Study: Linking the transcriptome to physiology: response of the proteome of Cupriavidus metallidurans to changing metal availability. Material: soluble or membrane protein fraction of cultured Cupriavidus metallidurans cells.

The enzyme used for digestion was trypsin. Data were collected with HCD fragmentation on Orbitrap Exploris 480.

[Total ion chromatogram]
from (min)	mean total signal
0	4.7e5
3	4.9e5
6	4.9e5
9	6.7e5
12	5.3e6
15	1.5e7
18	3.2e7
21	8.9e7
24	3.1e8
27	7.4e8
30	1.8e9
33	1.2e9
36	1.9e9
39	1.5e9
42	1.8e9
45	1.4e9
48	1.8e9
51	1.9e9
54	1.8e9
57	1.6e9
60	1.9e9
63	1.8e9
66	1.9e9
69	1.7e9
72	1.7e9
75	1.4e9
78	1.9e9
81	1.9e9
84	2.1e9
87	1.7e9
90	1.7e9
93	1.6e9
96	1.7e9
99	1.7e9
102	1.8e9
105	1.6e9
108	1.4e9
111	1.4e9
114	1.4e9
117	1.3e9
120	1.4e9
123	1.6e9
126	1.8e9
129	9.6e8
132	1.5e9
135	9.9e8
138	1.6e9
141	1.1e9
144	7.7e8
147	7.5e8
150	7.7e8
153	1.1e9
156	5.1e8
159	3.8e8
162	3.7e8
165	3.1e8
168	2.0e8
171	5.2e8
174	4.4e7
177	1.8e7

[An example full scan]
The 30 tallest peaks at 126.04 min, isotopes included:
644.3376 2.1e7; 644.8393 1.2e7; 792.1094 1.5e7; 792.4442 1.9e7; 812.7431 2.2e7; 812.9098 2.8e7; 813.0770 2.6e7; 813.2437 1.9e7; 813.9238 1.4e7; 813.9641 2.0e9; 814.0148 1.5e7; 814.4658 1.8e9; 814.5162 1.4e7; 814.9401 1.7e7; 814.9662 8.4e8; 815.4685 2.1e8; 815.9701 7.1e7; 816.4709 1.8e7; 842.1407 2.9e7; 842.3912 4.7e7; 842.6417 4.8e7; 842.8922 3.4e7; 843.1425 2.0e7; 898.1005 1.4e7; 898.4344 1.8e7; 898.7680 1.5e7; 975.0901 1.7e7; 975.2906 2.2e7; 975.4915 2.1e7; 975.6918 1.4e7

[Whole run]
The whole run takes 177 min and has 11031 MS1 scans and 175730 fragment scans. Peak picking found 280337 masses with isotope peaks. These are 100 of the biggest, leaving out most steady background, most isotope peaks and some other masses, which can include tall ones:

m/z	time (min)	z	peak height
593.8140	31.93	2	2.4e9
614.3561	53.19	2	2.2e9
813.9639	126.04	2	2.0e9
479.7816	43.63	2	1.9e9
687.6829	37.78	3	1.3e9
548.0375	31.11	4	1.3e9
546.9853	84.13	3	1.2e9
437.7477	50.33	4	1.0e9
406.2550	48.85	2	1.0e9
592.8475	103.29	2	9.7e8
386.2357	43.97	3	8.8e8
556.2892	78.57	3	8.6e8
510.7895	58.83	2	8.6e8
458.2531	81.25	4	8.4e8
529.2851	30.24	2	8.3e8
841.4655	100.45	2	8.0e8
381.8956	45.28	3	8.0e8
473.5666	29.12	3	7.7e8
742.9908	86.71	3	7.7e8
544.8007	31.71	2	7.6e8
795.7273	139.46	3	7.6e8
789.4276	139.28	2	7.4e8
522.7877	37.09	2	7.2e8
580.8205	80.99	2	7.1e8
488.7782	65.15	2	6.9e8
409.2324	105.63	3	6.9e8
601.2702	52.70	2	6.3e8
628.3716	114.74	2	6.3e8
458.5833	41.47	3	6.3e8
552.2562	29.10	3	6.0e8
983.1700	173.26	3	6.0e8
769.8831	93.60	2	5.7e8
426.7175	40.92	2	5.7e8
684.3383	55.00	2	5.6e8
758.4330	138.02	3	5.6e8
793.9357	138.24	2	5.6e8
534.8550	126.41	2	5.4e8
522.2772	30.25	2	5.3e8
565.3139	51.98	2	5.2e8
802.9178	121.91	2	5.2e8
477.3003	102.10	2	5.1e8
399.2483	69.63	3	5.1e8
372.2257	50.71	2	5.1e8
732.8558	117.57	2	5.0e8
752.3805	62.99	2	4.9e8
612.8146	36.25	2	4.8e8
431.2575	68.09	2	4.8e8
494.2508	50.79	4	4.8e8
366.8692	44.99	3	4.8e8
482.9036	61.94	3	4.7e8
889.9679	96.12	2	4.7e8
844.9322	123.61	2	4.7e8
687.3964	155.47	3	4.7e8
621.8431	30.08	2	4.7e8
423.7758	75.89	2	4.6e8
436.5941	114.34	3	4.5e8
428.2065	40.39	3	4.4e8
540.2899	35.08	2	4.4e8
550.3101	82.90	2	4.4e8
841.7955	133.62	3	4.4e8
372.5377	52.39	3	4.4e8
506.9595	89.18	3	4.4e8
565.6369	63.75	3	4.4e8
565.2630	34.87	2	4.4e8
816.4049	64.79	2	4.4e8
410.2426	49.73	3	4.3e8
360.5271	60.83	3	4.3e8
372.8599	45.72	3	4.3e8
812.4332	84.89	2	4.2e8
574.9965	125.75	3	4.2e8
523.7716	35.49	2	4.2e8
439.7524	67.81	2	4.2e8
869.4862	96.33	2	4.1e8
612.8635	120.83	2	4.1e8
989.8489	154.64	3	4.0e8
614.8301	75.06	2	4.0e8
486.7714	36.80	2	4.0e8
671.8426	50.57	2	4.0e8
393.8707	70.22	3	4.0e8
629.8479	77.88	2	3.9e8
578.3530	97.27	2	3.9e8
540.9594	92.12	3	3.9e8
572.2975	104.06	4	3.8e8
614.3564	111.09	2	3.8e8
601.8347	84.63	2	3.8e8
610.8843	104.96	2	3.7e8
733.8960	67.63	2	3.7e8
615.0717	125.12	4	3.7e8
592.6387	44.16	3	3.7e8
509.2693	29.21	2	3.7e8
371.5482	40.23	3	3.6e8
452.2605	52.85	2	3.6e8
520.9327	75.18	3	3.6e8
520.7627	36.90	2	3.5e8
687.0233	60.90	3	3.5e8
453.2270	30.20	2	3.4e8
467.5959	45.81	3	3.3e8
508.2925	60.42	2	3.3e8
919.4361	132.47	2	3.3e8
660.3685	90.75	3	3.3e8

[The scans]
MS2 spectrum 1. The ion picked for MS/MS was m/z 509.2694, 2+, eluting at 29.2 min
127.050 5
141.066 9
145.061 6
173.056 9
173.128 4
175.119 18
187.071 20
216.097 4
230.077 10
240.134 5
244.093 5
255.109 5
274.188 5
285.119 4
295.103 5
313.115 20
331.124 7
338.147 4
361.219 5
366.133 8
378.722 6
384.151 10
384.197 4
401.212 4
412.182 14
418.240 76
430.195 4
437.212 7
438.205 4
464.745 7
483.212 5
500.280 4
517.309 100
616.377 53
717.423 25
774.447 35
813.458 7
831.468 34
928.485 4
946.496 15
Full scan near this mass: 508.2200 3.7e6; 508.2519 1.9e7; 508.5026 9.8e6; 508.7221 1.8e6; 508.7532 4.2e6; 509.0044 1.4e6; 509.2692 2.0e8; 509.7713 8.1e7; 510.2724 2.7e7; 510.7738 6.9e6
Identified fragments: 175.119: y1 +R; 274.188: y2 +V; 361.219: y3 +S; 418.240: y4 +G; 517.309: y5 +V; 616.377: y6 +V; 717.423: y7 +T; 774.447: y8 +G; 831.468: y9 +G; 946.496: y10 +N[Deamidated]; 187.071: b2 +AN[Deamidated]; 244.093: b3 +G; 401.212: y4-NH3; 500.280: y5-NH3; 378.722: y8-H2O²⁺; 813.458: y9-H2O; 928.485: y10-H2O; 464.745: y10-H2O²⁺; 384.151: b5-H2O; 216.097: a3; 127.050: int. GS-H2O; 145.061: int. GS; 173.056: int. N[Deamidated]G; 230.077: int. N[Deamidated]GG; 331.124: int. N[Deamidated]GGT
ID: AN[Deamidated]GGTVVGSVR
Est. probability: 0.98

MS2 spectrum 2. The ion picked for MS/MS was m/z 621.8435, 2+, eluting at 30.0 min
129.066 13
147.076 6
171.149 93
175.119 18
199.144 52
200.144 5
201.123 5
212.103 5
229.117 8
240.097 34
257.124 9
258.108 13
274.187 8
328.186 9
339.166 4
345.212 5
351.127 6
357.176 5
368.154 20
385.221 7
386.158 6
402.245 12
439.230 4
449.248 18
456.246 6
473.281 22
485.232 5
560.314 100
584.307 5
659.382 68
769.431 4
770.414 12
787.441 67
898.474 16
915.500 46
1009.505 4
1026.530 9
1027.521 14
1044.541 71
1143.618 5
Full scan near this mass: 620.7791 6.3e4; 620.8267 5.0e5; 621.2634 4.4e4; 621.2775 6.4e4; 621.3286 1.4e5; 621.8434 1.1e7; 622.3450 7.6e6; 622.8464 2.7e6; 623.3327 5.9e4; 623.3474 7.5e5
Identified fragments: 175.119: y1 +R; 274.187: y2 +V; 402.245: y3 +Q; 473.281: y4 +A; 560.314: y5 +S; 659.382: y6 +V; 787.441: y7 +Q; 915.500: y8 +Q; 1044.541: y9 +E; 1143.618: y10 +V; 199.144: b2 +VV; 328.186: b3 +E; 456.246: b4 +Q; 584.307: b5 +Q; 385.221: y3-NH3; 769.431: y7-H2O; 898.474: y8-NH3; 449.248: y8-H2O²⁺; 1026.530: y9-H2O; 1027.521: y9-NH3; 171.149: a2; 201.123: int. VE-CO; 229.117: int. VE; 240.097: int. EQ-H2O; 257.124: int. QQ; 258.108: int. EQ; 339.166: int. VEQ-H2O; 357.176: int. VEQ; 485.232: int. VEQQ
ID: VVEQQVSAQVR
Est. probability: 0.99

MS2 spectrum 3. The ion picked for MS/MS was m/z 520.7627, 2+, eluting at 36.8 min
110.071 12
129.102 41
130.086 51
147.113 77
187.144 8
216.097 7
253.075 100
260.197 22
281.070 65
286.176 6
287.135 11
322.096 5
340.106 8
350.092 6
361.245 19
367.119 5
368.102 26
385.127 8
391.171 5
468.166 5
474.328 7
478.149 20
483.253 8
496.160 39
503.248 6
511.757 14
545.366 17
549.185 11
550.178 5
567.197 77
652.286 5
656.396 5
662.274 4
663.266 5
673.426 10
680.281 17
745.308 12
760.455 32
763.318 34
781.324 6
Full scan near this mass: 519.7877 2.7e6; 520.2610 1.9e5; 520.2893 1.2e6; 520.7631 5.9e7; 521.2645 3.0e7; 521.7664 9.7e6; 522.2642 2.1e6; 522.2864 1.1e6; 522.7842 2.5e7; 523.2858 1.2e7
Identified fragments: 147.113: y1 +K; 260.197: y2 +I; 361.245: y3 +T; 474.328: y4 +L; 545.366: y5 +A; 673.426: y6 +Q; 760.455: y7 +S; 281.070: b2 +C[Pyro-carbamidomethyl]H; 368.102: b3 +S; 496.160: b4 +Q; 567.197: b5 +A; 680.281: b6 +L; 781.324: b7 +T; 391.171: b7²⁺; 129.102: y1-H2O; 130.086: y1-NH3; 656.396: y6-NH3; 350.092: b3-H2O; 478.149: b4-H2O; 549.185: b5-H2O; 662.274: b6-H2O; 763.318: b7-H2O; 253.075: a2; 340.106: a3; 468.166: a4; 652.286: a6; 511.757: prec-H2O²⁺; 216.097: int. SQ; 286.176: int. ALT; 287.135: int. SQA; 110.071: imm. H
ID: C[Pyro-carbamidomethyl]HSQALTIK
Est. probability: 0.75

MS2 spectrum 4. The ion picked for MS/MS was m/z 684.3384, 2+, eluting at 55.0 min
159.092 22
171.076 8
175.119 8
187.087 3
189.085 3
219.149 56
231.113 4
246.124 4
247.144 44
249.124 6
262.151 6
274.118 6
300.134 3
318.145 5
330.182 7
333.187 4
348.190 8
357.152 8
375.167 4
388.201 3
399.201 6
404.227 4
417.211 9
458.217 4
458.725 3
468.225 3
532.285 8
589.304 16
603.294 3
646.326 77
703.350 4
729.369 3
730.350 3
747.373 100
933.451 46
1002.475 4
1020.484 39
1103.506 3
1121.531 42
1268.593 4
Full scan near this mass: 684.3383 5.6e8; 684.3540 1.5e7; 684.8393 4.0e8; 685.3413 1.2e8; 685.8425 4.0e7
Identified fragments: 175.119: y1 +R; 262.151: y2 +S; 333.187: y3 +A; 404.227: y4 +A; 532.285: y6 +GA; 589.304: y7 +G; 646.326: y8 +G; 747.373: y9 +T; 933.451: y10 +W; 1020.484: y11 +S; 1121.531: y12 +T; 1268.593: y13 +F; 247.144: b2 +VF; 348.190: b3 +T; 729.369: y9-H2O; 730.350: y9-NH3; 1002.475: y11-H2O; 330.182: b3-H2O; 417.211: b4-H2O; 603.294: b5-H2O; 219.149: a2; 171.076: int. TS-H2O; 189.085: int. TS; 231.113: int. FT-H2O; 246.124: int. SW-CO; 249.124: int. FT; 274.118: int. SW; 375.167: int. TSW; 159.092: imm. W
ID: VFTSWTGGGAAASR
Est. probability: 0.99

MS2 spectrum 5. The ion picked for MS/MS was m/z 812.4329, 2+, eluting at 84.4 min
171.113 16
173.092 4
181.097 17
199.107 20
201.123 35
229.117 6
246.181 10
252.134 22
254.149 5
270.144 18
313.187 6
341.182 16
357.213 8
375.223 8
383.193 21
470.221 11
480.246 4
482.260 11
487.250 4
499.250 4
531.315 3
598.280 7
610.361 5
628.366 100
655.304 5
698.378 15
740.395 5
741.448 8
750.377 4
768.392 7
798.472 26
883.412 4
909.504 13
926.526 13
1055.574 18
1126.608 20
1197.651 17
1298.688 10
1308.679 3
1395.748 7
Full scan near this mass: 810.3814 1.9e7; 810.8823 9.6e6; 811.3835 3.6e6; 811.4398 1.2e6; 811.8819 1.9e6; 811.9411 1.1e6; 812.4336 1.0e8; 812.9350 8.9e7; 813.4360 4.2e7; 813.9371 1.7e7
Identified fragments: 246.181: y2 +VK; 375.223: y3 +E; 531.315: y5 +GV; 628.366: y6 +P; 741.448: y7 +L; 798.472: y8 +G; 926.526: y9 +Q; 1055.574: y10 +E; 1126.608: y11 +A; 1197.651: y12 +A; 1298.688: y13 +T; 1395.748: y14 +P; 698.378: y14²⁺; 229.117: b2 +DI; 883.412: b9; 357.213: y3-H2O; 610.361: y6-H2O; 909.504: y9-NH3; 480.246: b5-H2O; 201.123: a2; 171.113: int. GL; 173.092: int. TA; 181.097: int. PT-H2O; 199.107: int. PT; 252.134: int. PTA-H2O; 254.149: int. PGV; 270.144: int. PTA; 341.182: int. PTAA; 383.193: int. PGVE; 470.221: int. PTAAE; 482.260: int. PGVEV; 598.280: int. PTAAEQ
ID: DIPTAAEQGLPGVEVK
Est. probability: 0.99

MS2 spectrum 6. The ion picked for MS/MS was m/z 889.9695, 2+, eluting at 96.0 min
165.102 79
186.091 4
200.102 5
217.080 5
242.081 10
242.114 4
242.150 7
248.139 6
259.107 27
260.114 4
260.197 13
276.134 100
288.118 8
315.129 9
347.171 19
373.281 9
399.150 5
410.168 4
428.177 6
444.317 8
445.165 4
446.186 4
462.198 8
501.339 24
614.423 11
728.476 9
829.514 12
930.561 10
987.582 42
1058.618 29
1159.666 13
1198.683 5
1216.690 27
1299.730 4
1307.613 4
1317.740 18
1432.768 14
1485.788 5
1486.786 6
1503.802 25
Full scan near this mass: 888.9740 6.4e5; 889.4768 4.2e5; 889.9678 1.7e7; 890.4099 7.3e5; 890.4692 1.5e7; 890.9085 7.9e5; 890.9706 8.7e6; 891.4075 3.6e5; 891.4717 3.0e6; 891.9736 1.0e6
Identified fragments: 260.197: y2 +LK; 373.281: y3 +L; 444.317: y4 +A; 501.339: y5 +G; 614.423: y6 +L; 829.514: y8 +TN; 930.561: y9 +T; 987.582: y10 +G; 1058.618: y11 +A; 1159.666: y12 +T; 1216.690: y13 +G; 1317.740: y14 +T; 1432.768: y15 +D; 1503.802: y16 +A; 276.134: b2 +FQ; 347.171: b3 +A; 462.198: b4 +D; 1198.683: y13-H2O; 1299.730: y14-H2O; 1485.788: y16-H2O; 1486.786: y16-NH3; 259.107: b2-NH3; 248.139: a2; 200.102: int. QA; 217.080: int. DT; 242.150: int. LGA; 288.118: int. ADT; 315.129: int. QAD
ID: FQADTGTAGTTNLGALLK
Est. probability: 0.99

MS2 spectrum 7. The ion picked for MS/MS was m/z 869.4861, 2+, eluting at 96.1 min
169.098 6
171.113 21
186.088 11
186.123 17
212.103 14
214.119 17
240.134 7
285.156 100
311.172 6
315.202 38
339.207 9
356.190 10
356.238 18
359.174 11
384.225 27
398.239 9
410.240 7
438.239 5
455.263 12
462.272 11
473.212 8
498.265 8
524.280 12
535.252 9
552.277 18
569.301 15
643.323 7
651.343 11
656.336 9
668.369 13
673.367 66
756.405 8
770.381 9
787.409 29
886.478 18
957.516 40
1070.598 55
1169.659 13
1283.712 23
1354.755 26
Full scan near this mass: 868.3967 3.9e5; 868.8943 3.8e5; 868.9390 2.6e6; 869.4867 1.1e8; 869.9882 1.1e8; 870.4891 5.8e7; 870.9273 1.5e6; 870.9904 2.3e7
Identified fragments: 315.202: y3 +PAK; 462.272: y4 +F; 673.367: y6 +PN; 787.409: y7 +N; 886.478: y8 +V; 957.516: y9 +A; 1070.598: y10 +I; 1169.659: y11 +V; 1283.712: y12 +N; 1354.755: y13 +A; 171.113: b2 +VA; 285.156: b3 +N; 384.225: b4 +V; 455.263: b5 +A; 569.301: b6 +N; 668.369: b7 +V; 656.336: y6-NH3; 770.381: y7-NH3; 438.239: b5-NH3; 552.277: b6-NH3; 651.343: b7-NH3; 169.098: int. PA; 186.088: int. AN; 186.123: int. NV-CO; 212.103: int. NP; 214.119: int. NV; 311.172: int. VNP; 356.190: int. ANVA; 359.174: int. PNF; 398.239: int. ANVI; 473.212: int. NPNF
ID: VANVANVIAVNPNFPAK
Est. probability: 0.99

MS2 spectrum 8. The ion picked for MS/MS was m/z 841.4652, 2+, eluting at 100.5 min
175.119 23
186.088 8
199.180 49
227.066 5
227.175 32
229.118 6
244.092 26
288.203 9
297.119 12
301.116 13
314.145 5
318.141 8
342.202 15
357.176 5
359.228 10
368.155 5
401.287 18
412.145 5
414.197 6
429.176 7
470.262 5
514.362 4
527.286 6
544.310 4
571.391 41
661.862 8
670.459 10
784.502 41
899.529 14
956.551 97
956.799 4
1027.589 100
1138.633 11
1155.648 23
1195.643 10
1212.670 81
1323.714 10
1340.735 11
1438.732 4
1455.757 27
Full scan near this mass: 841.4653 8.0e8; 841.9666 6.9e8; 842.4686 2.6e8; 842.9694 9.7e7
Identified fragments: 175.119: y1 +R; 288.203: y2 +L; 401.287: y3 +L; 571.391: y5 +GL; 670.459: y6 +V; 784.502: y7 +N; 899.529: y8 +D; 956.551: y9 +G; 1027.589: y10 +A; 1155.648: y11 +Q; 1212.670: y12 +G; 1340.735: y13 +Q; 1455.757: y14 +D; 227.175: b2 +LL; 342.202: b3 +D; 470.262: b4 +Q; 527.286: b5 +G; 1195.643: y12-NH3; 661.862: y13-H2O²⁺; 1438.732: y14-NH3; 199.180: a2; 186.088: int. QG; 229.118: int. LD; 244.092: int. DQ; 301.116: int. DQG; 314.145: int. QGQ; 357.176: int. LDQ; 414.197: int. LDQG; 429.176: int. DQGQ
ID: LLDQGQAGDNVGLLLR
Est. probability: 0.99

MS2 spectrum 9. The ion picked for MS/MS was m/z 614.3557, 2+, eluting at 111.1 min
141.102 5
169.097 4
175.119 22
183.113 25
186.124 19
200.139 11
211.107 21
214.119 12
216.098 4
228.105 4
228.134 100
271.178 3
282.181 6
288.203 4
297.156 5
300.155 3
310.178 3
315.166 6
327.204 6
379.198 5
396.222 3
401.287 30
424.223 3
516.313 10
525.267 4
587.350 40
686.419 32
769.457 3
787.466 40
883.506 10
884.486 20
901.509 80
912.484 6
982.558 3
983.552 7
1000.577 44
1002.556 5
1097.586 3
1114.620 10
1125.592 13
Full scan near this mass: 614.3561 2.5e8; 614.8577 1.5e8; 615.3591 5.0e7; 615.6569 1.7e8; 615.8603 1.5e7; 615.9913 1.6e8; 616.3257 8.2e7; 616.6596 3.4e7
Identified fragments: 175.119: y1 +R; 288.203: y2 +L; 401.287: y3 +L; 516.313: y4 +D; 587.350: y5 +A; 686.419: y6 +V; 787.466: y7 +T; 901.509: y8 +N; 1000.577: y9 +V; 1114.620: y10 +N; 228.134: b2 +LN; 327.204: b3 +V; 271.178: y2-NH3; 769.457: y7-H2O; 883.506: y8-H2O; 884.486: y8-NH3; 982.558: y9-H2O; 983.552: y9-NH3; 1097.586: y10-NH3; 211.107: b2-NH3; 310.178: b3-NH3; 424.223: b4-NH3; 525.267: b5-NH3; 200.139: a2; 186.124: int. NV-CO; 214.119: int. NV; 216.098: int. NT; 297.156: int. VNT-H2O; 300.155: int. ADL; 315.166: int. VNT
ID: LNVNTVADLLR
Est. probability: 0.99

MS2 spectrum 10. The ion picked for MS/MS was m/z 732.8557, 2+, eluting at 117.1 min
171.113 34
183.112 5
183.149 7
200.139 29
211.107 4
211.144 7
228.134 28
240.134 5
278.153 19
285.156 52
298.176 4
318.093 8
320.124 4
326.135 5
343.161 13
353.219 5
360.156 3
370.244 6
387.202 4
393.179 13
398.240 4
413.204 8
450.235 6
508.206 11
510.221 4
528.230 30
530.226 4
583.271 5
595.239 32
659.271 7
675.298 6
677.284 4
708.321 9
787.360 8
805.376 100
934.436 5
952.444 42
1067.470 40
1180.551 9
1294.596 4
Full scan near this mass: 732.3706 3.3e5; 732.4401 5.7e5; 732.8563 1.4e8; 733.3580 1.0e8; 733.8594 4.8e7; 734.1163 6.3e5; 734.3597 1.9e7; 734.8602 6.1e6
Identified fragments: 278.153: y2 +MK; 393.179: y3 +D; 508.206: y4 +D; 595.239: y5 +S; 708.321: y6 +L; 805.376: y7 +P; 952.444: y8 +F; 1067.470: y9 +D; 1180.551: y10 +L; 1294.596: y11 +N; 171.113: b2 +GL; 285.156: b3 +N; 398.240: b4 +L; 787.360: y7-H2O; 934.436: y8-H2O; 370.244: a4; 183.149: int. PL-CO; 200.139: int. LN-CO; 211.144: int. PL; 228.134: int. LN; 298.176: int. PLS; 318.093: int. SDD; 343.161: int. NLD; 360.156: int. DFP; 413.204: int. PLSD; 528.230: int. PLSDD; 659.271: int. PLSDDM
ID: GLNLDFPLSDDMK
Est. probability: 0.99

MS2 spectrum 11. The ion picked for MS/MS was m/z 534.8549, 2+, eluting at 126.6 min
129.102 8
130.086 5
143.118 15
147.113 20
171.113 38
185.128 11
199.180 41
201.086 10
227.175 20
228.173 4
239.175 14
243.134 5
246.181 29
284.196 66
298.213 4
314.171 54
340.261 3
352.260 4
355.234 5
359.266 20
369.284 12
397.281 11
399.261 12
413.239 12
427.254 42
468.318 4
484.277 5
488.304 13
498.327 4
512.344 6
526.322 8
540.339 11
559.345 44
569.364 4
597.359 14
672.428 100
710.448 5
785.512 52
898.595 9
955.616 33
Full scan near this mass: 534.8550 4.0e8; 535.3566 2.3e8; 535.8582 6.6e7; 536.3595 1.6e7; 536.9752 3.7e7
Identified fragments: 147.113: y1 +K; 246.181: y2 +V; 359.266: y3 +I; 488.304: y4 +E; 559.345: y5 +A; 672.428: y6 +L; 785.512: y7 +I; 898.595: y8 +L; 955.616: y9 +G; 171.113: b2 +LG; 284.196: b3 +L; 397.281: b4 +I; 710.448: b7 +LAE; 129.102: y1-H2O; 130.086: y1-NH3; 228.173: y2-H2O; 143.118: a2; 369.284: a4; 185.128: int. LA; 199.180: int. LI-CO; 201.086: int. AE; 227.175: int. LI; 243.134: int. EI; 298.213: int. ILA; 314.171: int. LAE; 340.261: int. LIL; 413.239: int. AEIV; 427.254: int. ILAE
ID: LGLILAEIVK
Est. probability: 0.99

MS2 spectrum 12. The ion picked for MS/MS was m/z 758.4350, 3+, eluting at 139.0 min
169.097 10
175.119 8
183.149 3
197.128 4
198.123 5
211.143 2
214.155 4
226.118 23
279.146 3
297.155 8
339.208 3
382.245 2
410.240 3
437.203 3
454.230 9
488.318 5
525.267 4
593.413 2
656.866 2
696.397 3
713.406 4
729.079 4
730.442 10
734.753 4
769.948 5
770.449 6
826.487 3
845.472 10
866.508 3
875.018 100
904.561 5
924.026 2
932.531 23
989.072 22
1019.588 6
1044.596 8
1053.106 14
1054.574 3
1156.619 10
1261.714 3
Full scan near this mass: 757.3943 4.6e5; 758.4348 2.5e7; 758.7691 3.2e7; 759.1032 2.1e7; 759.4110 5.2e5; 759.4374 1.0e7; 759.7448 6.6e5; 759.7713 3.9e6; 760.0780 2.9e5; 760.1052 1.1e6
Identified fragments: 175.119: y1 +R; 488.318: y4 +LTV; 730.442: y6 +LE; 845.472: y7 +D; 1156.619: y10 +PVD; 656.866: y11²⁺ +R; 713.406: y12²⁺ +L; 769.948: y13²⁺ +L; 826.487: y14²⁺ +I; 875.018: y15²⁺ +P; 932.531: y16²⁺ +D; 989.072: y17²⁺ +I; 1053.106: y18²⁺ +Q; 734.753: y19³⁺ +P; 169.097: b2 +AP; 297.155: b3 +Q; 410.240: b4 +I; 525.267: b5 +D; 866.508: y15-NH3²⁺; 1044.596: y18-NH3²⁺; 279.146: b3-H2O; 382.245: a4; 183.149: int. PI-CO; 197.128: int. PV; 198.123: int. PQ-CO; 211.143: int. PI; 226.118: int. PQ; 454.230: int. PQID; 593.413: int. PILLR; 770.449: y13²⁺+i
ID: APQIDPILLRPVDDLELTVR
Est. probability: 0.99

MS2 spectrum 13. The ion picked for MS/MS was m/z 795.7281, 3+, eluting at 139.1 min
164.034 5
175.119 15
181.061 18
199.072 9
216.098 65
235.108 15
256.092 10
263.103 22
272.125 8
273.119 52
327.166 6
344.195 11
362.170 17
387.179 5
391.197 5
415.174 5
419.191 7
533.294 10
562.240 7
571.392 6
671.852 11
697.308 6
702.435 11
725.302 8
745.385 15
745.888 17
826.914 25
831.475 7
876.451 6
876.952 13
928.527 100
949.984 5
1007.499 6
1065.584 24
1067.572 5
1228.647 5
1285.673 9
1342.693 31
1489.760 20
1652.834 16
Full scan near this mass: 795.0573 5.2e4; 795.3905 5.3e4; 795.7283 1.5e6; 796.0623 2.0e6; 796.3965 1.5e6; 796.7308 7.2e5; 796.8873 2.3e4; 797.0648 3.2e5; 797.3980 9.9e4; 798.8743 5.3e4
Identified fragments: 175.119: y1 +R; 571.392: y5; 702.435: y6 +M; 831.475: y7 +E; 928.527: y8 +P; 1065.584: y9 +H; 533.294: y9²⁺; 1228.647: y10 +Y; 1285.673: y11 +G; 1342.693: y12 +G; 671.852: y12²⁺; 1489.760: y13 +F; 745.385: y13²⁺; 1652.834: y14 +Y; 826.914: y14²⁺; 876.451: y15²⁺ +V; 949.984: y16²⁺ +F; 1007.499: y17²⁺ +D; 216.098: b2 +SQ; 273.119: b3 +G; 199.072: b2-NH3; 256.092: b3-NH3; 235.108: int. DF-CO; 263.103: int. DF; 272.125: int. GVD; 362.170: int. VDF; 415.174: int. GGYH; 419.191: int. GVDF; 745.888: y13²⁺+i; 876.952: y15²⁺+i
ID: SQGVDFVYFGGYHPEMGLLLR
Est. probability: 0.99

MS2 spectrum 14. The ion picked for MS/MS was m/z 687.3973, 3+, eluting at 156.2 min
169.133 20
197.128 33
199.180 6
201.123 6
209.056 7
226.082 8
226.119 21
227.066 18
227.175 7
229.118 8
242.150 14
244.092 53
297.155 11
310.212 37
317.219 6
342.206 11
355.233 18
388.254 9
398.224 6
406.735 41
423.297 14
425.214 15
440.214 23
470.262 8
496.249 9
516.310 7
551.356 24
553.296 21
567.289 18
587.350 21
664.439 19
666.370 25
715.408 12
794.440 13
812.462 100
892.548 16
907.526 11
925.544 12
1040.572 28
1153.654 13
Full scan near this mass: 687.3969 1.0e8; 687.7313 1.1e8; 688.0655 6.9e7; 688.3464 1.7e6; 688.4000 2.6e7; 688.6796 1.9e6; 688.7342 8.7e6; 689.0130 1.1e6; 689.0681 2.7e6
Identified fragments: 317.219: y3 +AVK; 388.254: y4 +A; 516.310: y5 +Q; 587.350: y6 +A; 715.408: y7 +Q; 812.462: y8 +P; 406.735: y8²⁺; 925.544: y9 +L; 1040.572: y10 +D; 1153.654: y11 +L; 244.092: b2 +DQ; 440.214: b4 +PV; 553.296: b5 +I; 794.440: b7 +LQ; 907.526: b8 +L; 398.224: y8-NH3²⁺; 226.082: b2-H2O; 227.066: b2-NH3; 169.133: int. PV-CO; 197.128: int. PV; 199.180: int. IL-CO; 201.123: int. LD-CO; 226.119: int. QP; 227.175: int. IL; 229.118: int. LD; 242.150: int. LQ; 297.155: int. PQA; 310.212: int. PVI; 355.233: int. ILQ; 423.297: int. PVIL; 425.214: int. PQAQ; 470.262: int. QLLD; 496.249: int. PQAQA; 551.356: int. PVILQ; 567.289: int. PQAQAA; 664.439: int. PVILQL
ID: DQPVILQLLDLPQAQAAVK
Est. probability: 0.99

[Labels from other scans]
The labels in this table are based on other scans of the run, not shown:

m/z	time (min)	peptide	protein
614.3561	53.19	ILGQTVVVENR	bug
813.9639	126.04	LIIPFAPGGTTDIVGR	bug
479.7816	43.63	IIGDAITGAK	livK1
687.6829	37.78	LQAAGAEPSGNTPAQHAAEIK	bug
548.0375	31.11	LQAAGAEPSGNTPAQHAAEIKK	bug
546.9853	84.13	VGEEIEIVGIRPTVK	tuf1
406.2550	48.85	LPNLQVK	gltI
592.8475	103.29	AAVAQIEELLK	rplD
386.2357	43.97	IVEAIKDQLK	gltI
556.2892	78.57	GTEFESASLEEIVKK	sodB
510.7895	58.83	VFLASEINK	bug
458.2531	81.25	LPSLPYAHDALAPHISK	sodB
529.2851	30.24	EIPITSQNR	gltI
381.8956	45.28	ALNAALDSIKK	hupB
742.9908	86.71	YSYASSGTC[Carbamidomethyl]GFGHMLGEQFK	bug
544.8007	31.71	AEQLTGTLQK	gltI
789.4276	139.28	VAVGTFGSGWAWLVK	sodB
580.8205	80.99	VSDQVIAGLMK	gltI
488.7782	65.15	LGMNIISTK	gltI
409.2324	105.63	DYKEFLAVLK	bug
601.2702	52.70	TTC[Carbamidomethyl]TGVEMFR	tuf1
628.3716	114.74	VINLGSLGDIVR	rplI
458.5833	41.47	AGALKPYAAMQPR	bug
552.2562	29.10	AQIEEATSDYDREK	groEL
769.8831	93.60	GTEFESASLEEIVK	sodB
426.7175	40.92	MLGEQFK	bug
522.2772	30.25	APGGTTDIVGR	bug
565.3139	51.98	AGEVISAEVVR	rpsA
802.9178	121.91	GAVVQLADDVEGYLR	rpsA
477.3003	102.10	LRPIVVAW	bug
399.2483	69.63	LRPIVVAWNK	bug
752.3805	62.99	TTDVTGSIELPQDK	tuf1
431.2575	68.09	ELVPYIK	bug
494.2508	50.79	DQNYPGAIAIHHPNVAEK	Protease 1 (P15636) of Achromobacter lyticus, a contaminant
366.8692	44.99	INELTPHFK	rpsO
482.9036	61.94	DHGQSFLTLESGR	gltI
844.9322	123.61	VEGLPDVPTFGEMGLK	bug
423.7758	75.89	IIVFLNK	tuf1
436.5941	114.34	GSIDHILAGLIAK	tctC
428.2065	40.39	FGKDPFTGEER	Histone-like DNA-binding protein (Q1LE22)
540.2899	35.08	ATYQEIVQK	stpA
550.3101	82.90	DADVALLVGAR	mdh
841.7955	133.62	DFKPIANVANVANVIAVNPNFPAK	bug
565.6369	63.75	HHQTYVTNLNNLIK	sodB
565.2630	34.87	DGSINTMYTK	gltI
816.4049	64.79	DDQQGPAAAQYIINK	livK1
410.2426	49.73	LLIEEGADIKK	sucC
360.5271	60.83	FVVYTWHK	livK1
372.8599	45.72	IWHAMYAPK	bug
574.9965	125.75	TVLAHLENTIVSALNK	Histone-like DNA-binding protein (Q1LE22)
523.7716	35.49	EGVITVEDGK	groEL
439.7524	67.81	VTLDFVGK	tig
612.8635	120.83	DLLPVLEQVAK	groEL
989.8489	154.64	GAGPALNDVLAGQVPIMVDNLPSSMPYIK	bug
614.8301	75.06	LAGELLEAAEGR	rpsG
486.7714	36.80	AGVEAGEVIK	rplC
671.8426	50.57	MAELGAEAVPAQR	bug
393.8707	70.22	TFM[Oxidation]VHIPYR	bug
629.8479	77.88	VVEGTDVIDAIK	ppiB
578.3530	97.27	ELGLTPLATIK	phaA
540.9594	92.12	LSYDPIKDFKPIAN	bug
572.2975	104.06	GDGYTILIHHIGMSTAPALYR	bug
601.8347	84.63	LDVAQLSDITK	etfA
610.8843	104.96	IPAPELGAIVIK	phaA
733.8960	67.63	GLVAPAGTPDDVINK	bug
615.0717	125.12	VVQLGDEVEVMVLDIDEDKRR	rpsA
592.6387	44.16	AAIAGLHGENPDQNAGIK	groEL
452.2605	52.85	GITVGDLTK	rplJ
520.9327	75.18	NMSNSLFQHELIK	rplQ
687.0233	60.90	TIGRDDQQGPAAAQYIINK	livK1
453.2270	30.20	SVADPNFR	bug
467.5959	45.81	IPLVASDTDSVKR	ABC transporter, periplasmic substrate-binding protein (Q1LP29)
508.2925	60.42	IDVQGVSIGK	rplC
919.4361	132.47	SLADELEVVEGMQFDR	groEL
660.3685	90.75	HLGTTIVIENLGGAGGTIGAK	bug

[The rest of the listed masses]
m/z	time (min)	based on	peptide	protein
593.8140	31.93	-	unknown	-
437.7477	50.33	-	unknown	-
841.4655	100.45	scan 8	LLDQGQAGDNVGLLLR	tuf1
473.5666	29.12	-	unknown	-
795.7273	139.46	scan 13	SQGVDFVYFGGYHPEMGLLLR	livK1
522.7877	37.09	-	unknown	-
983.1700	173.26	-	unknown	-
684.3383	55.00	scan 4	VFTSWTGGGAAASR	Protease 1 (P15636) of Achromobacter lyticus, a contaminant
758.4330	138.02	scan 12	APQIDPILLRPVDDLELTVR	rpoA
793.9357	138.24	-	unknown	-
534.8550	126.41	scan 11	LGLILAEIVK	tig
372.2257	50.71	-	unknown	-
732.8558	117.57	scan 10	GLNLDFPLSDDMK	gltI
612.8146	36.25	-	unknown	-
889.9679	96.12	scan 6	FQADTGTAGTTNLGALLK	rpsA
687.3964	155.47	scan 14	DQPVILQLLDLPQAQAAVK	mdh
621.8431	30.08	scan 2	VVEQQVSAQVR	Copper chaperone PCu(A)C (Q1LS53)
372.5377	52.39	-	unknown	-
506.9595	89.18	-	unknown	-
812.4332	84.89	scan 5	DIPTAAEQGLPGVEVK	bug
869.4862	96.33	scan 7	VANVANVIAVNPNFPAK	bug
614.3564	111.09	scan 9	LNVNTVADLLR	Two component transcriptional regulator, LuxR family (Q1LP46)
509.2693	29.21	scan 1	AN[Deamidated]GGTVVGSVR	ABC-type transporter, periplasmic component (Q1LHI6)
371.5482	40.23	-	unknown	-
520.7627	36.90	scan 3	C[Pyro-carbamidomethyl]HSQALTIK (uncertain)	asd, if the peptide is right

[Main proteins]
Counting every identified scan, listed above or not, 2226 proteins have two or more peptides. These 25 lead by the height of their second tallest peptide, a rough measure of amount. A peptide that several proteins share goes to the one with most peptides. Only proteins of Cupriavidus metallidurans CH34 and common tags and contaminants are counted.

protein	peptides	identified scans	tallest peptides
Extra-cytoplasmic Solute Receptor protein (bug, Q1LR19)	192	1331	2.2e9 2.0e9 1.3e9
Glutamate and aspartate transporter subunit periplasmic-binding component of ABC superfamily (gltI, Q1LRE1)	87	775	1.0e9 8.8e8 8.3e8
Superoxide dismutase (sodB, Q1LR01)	86	380	8.6e8 8.4e8 7.4e8
Elongation factor Tu (tuf1, Q1LI13)	120	744	1.2e9 8.0e8 6.3e8
Leucine/isoleucine/valine transporter subunit, periplasmic-binding component of ABC superfamily (livK1, Q1LKG9)	93	561	1.9e9 7.6e8 5.1e8
Extra-cytoplasmic Solute Receptor (bug, Q1LS60)	95	551	8.6e8 6.3e8 4.8e8
30S ribosomal protein S1 (rpsA, Q1LQG8)	95	478	5.2e8 5.2e8 4.7e8
Protease 1 (P15636, Achromobacter lyticus), a common contaminant	38	125	5.6e8 4.8e8 1.5e8
Chaperonin GroEL (groEL, Q1LQS4)	107	597	6.0e8 4.6e8 4.2e8
Malate dehydrogenase (mdh, Q1LKG0)	72	354	4.7e8 4.4e8 2.9e8
Trigger factor (tig, Q1LM61)	79	444	5.4e8 4.2e8 3.1e8
Histone-like DNA-binding protein (Rmet_4742, Q1LE22)	63	264	4.4e8 4.2e8 2.5e8
Acetyl-CoA acetyltransferase (Acetoacetyl-CoA thiolase) (phaA, Q1LNN6)	58	295	3.9e8 3.7e8 1.8e8
Large ribosomal subunit protein uL3 (rplC, Q1LI37)	22	127	4.0e8 3.3e8 7.9e7
ABC-type transporter, periplasmic component (Rmet_3518, Q1LHI6)	96	454	3.7e8 3.1e8 2.0e8
Fused malic enzyme oxidoreductase phosphotransacetylase (maeB1, Q1LIV8)	131	543	3.0e8 3.0e8 2.3e8
Small ribosomal subunit protein uS15 (rpsO, Q1LPW9)	10	34	4.8e8 2.9e8 7.1e7
Large ribosomal subunit protein uL10 (rplJ, Q1LI18)	35	110	3.6e8 2.8e8 2.2e8
Histone-like nucleoid-structuring protein HNS-like: transcriptional regulator (stpA, Q1LH27)	16	104	4.4e8 2.8e8 2.1e8
ABC transporter, periplasmic substrate-binding protein (Rmet_1211, Q1LP29)	67	229	3.3e8 2.7e8 1.5e8
Peptidyl-prolyl cis-trans isomerase (ppiB, Q1LPF8)	33	138	3.9e8 2.6e8 1.6e8
Histone-like bacterial DNA-binding protein (hupB, Q1LE15)	27	295	8.0e8 2.4e8 2.4e8
Ketol-acid reductoisomerase (NADP(+)) (ilvC, Q1LPX7)	60	178	2.5e8 2.4e8 1.5e8
Small ribosomal subunit protein uS7 (rpsG, Q1LI28)	25	110	4.0e8 2.4e8 2.4e8
Nucleoside diphosphate kinase (ndk, Q1LLI7)	28	93	3.0e8 2.4e8 2.0e8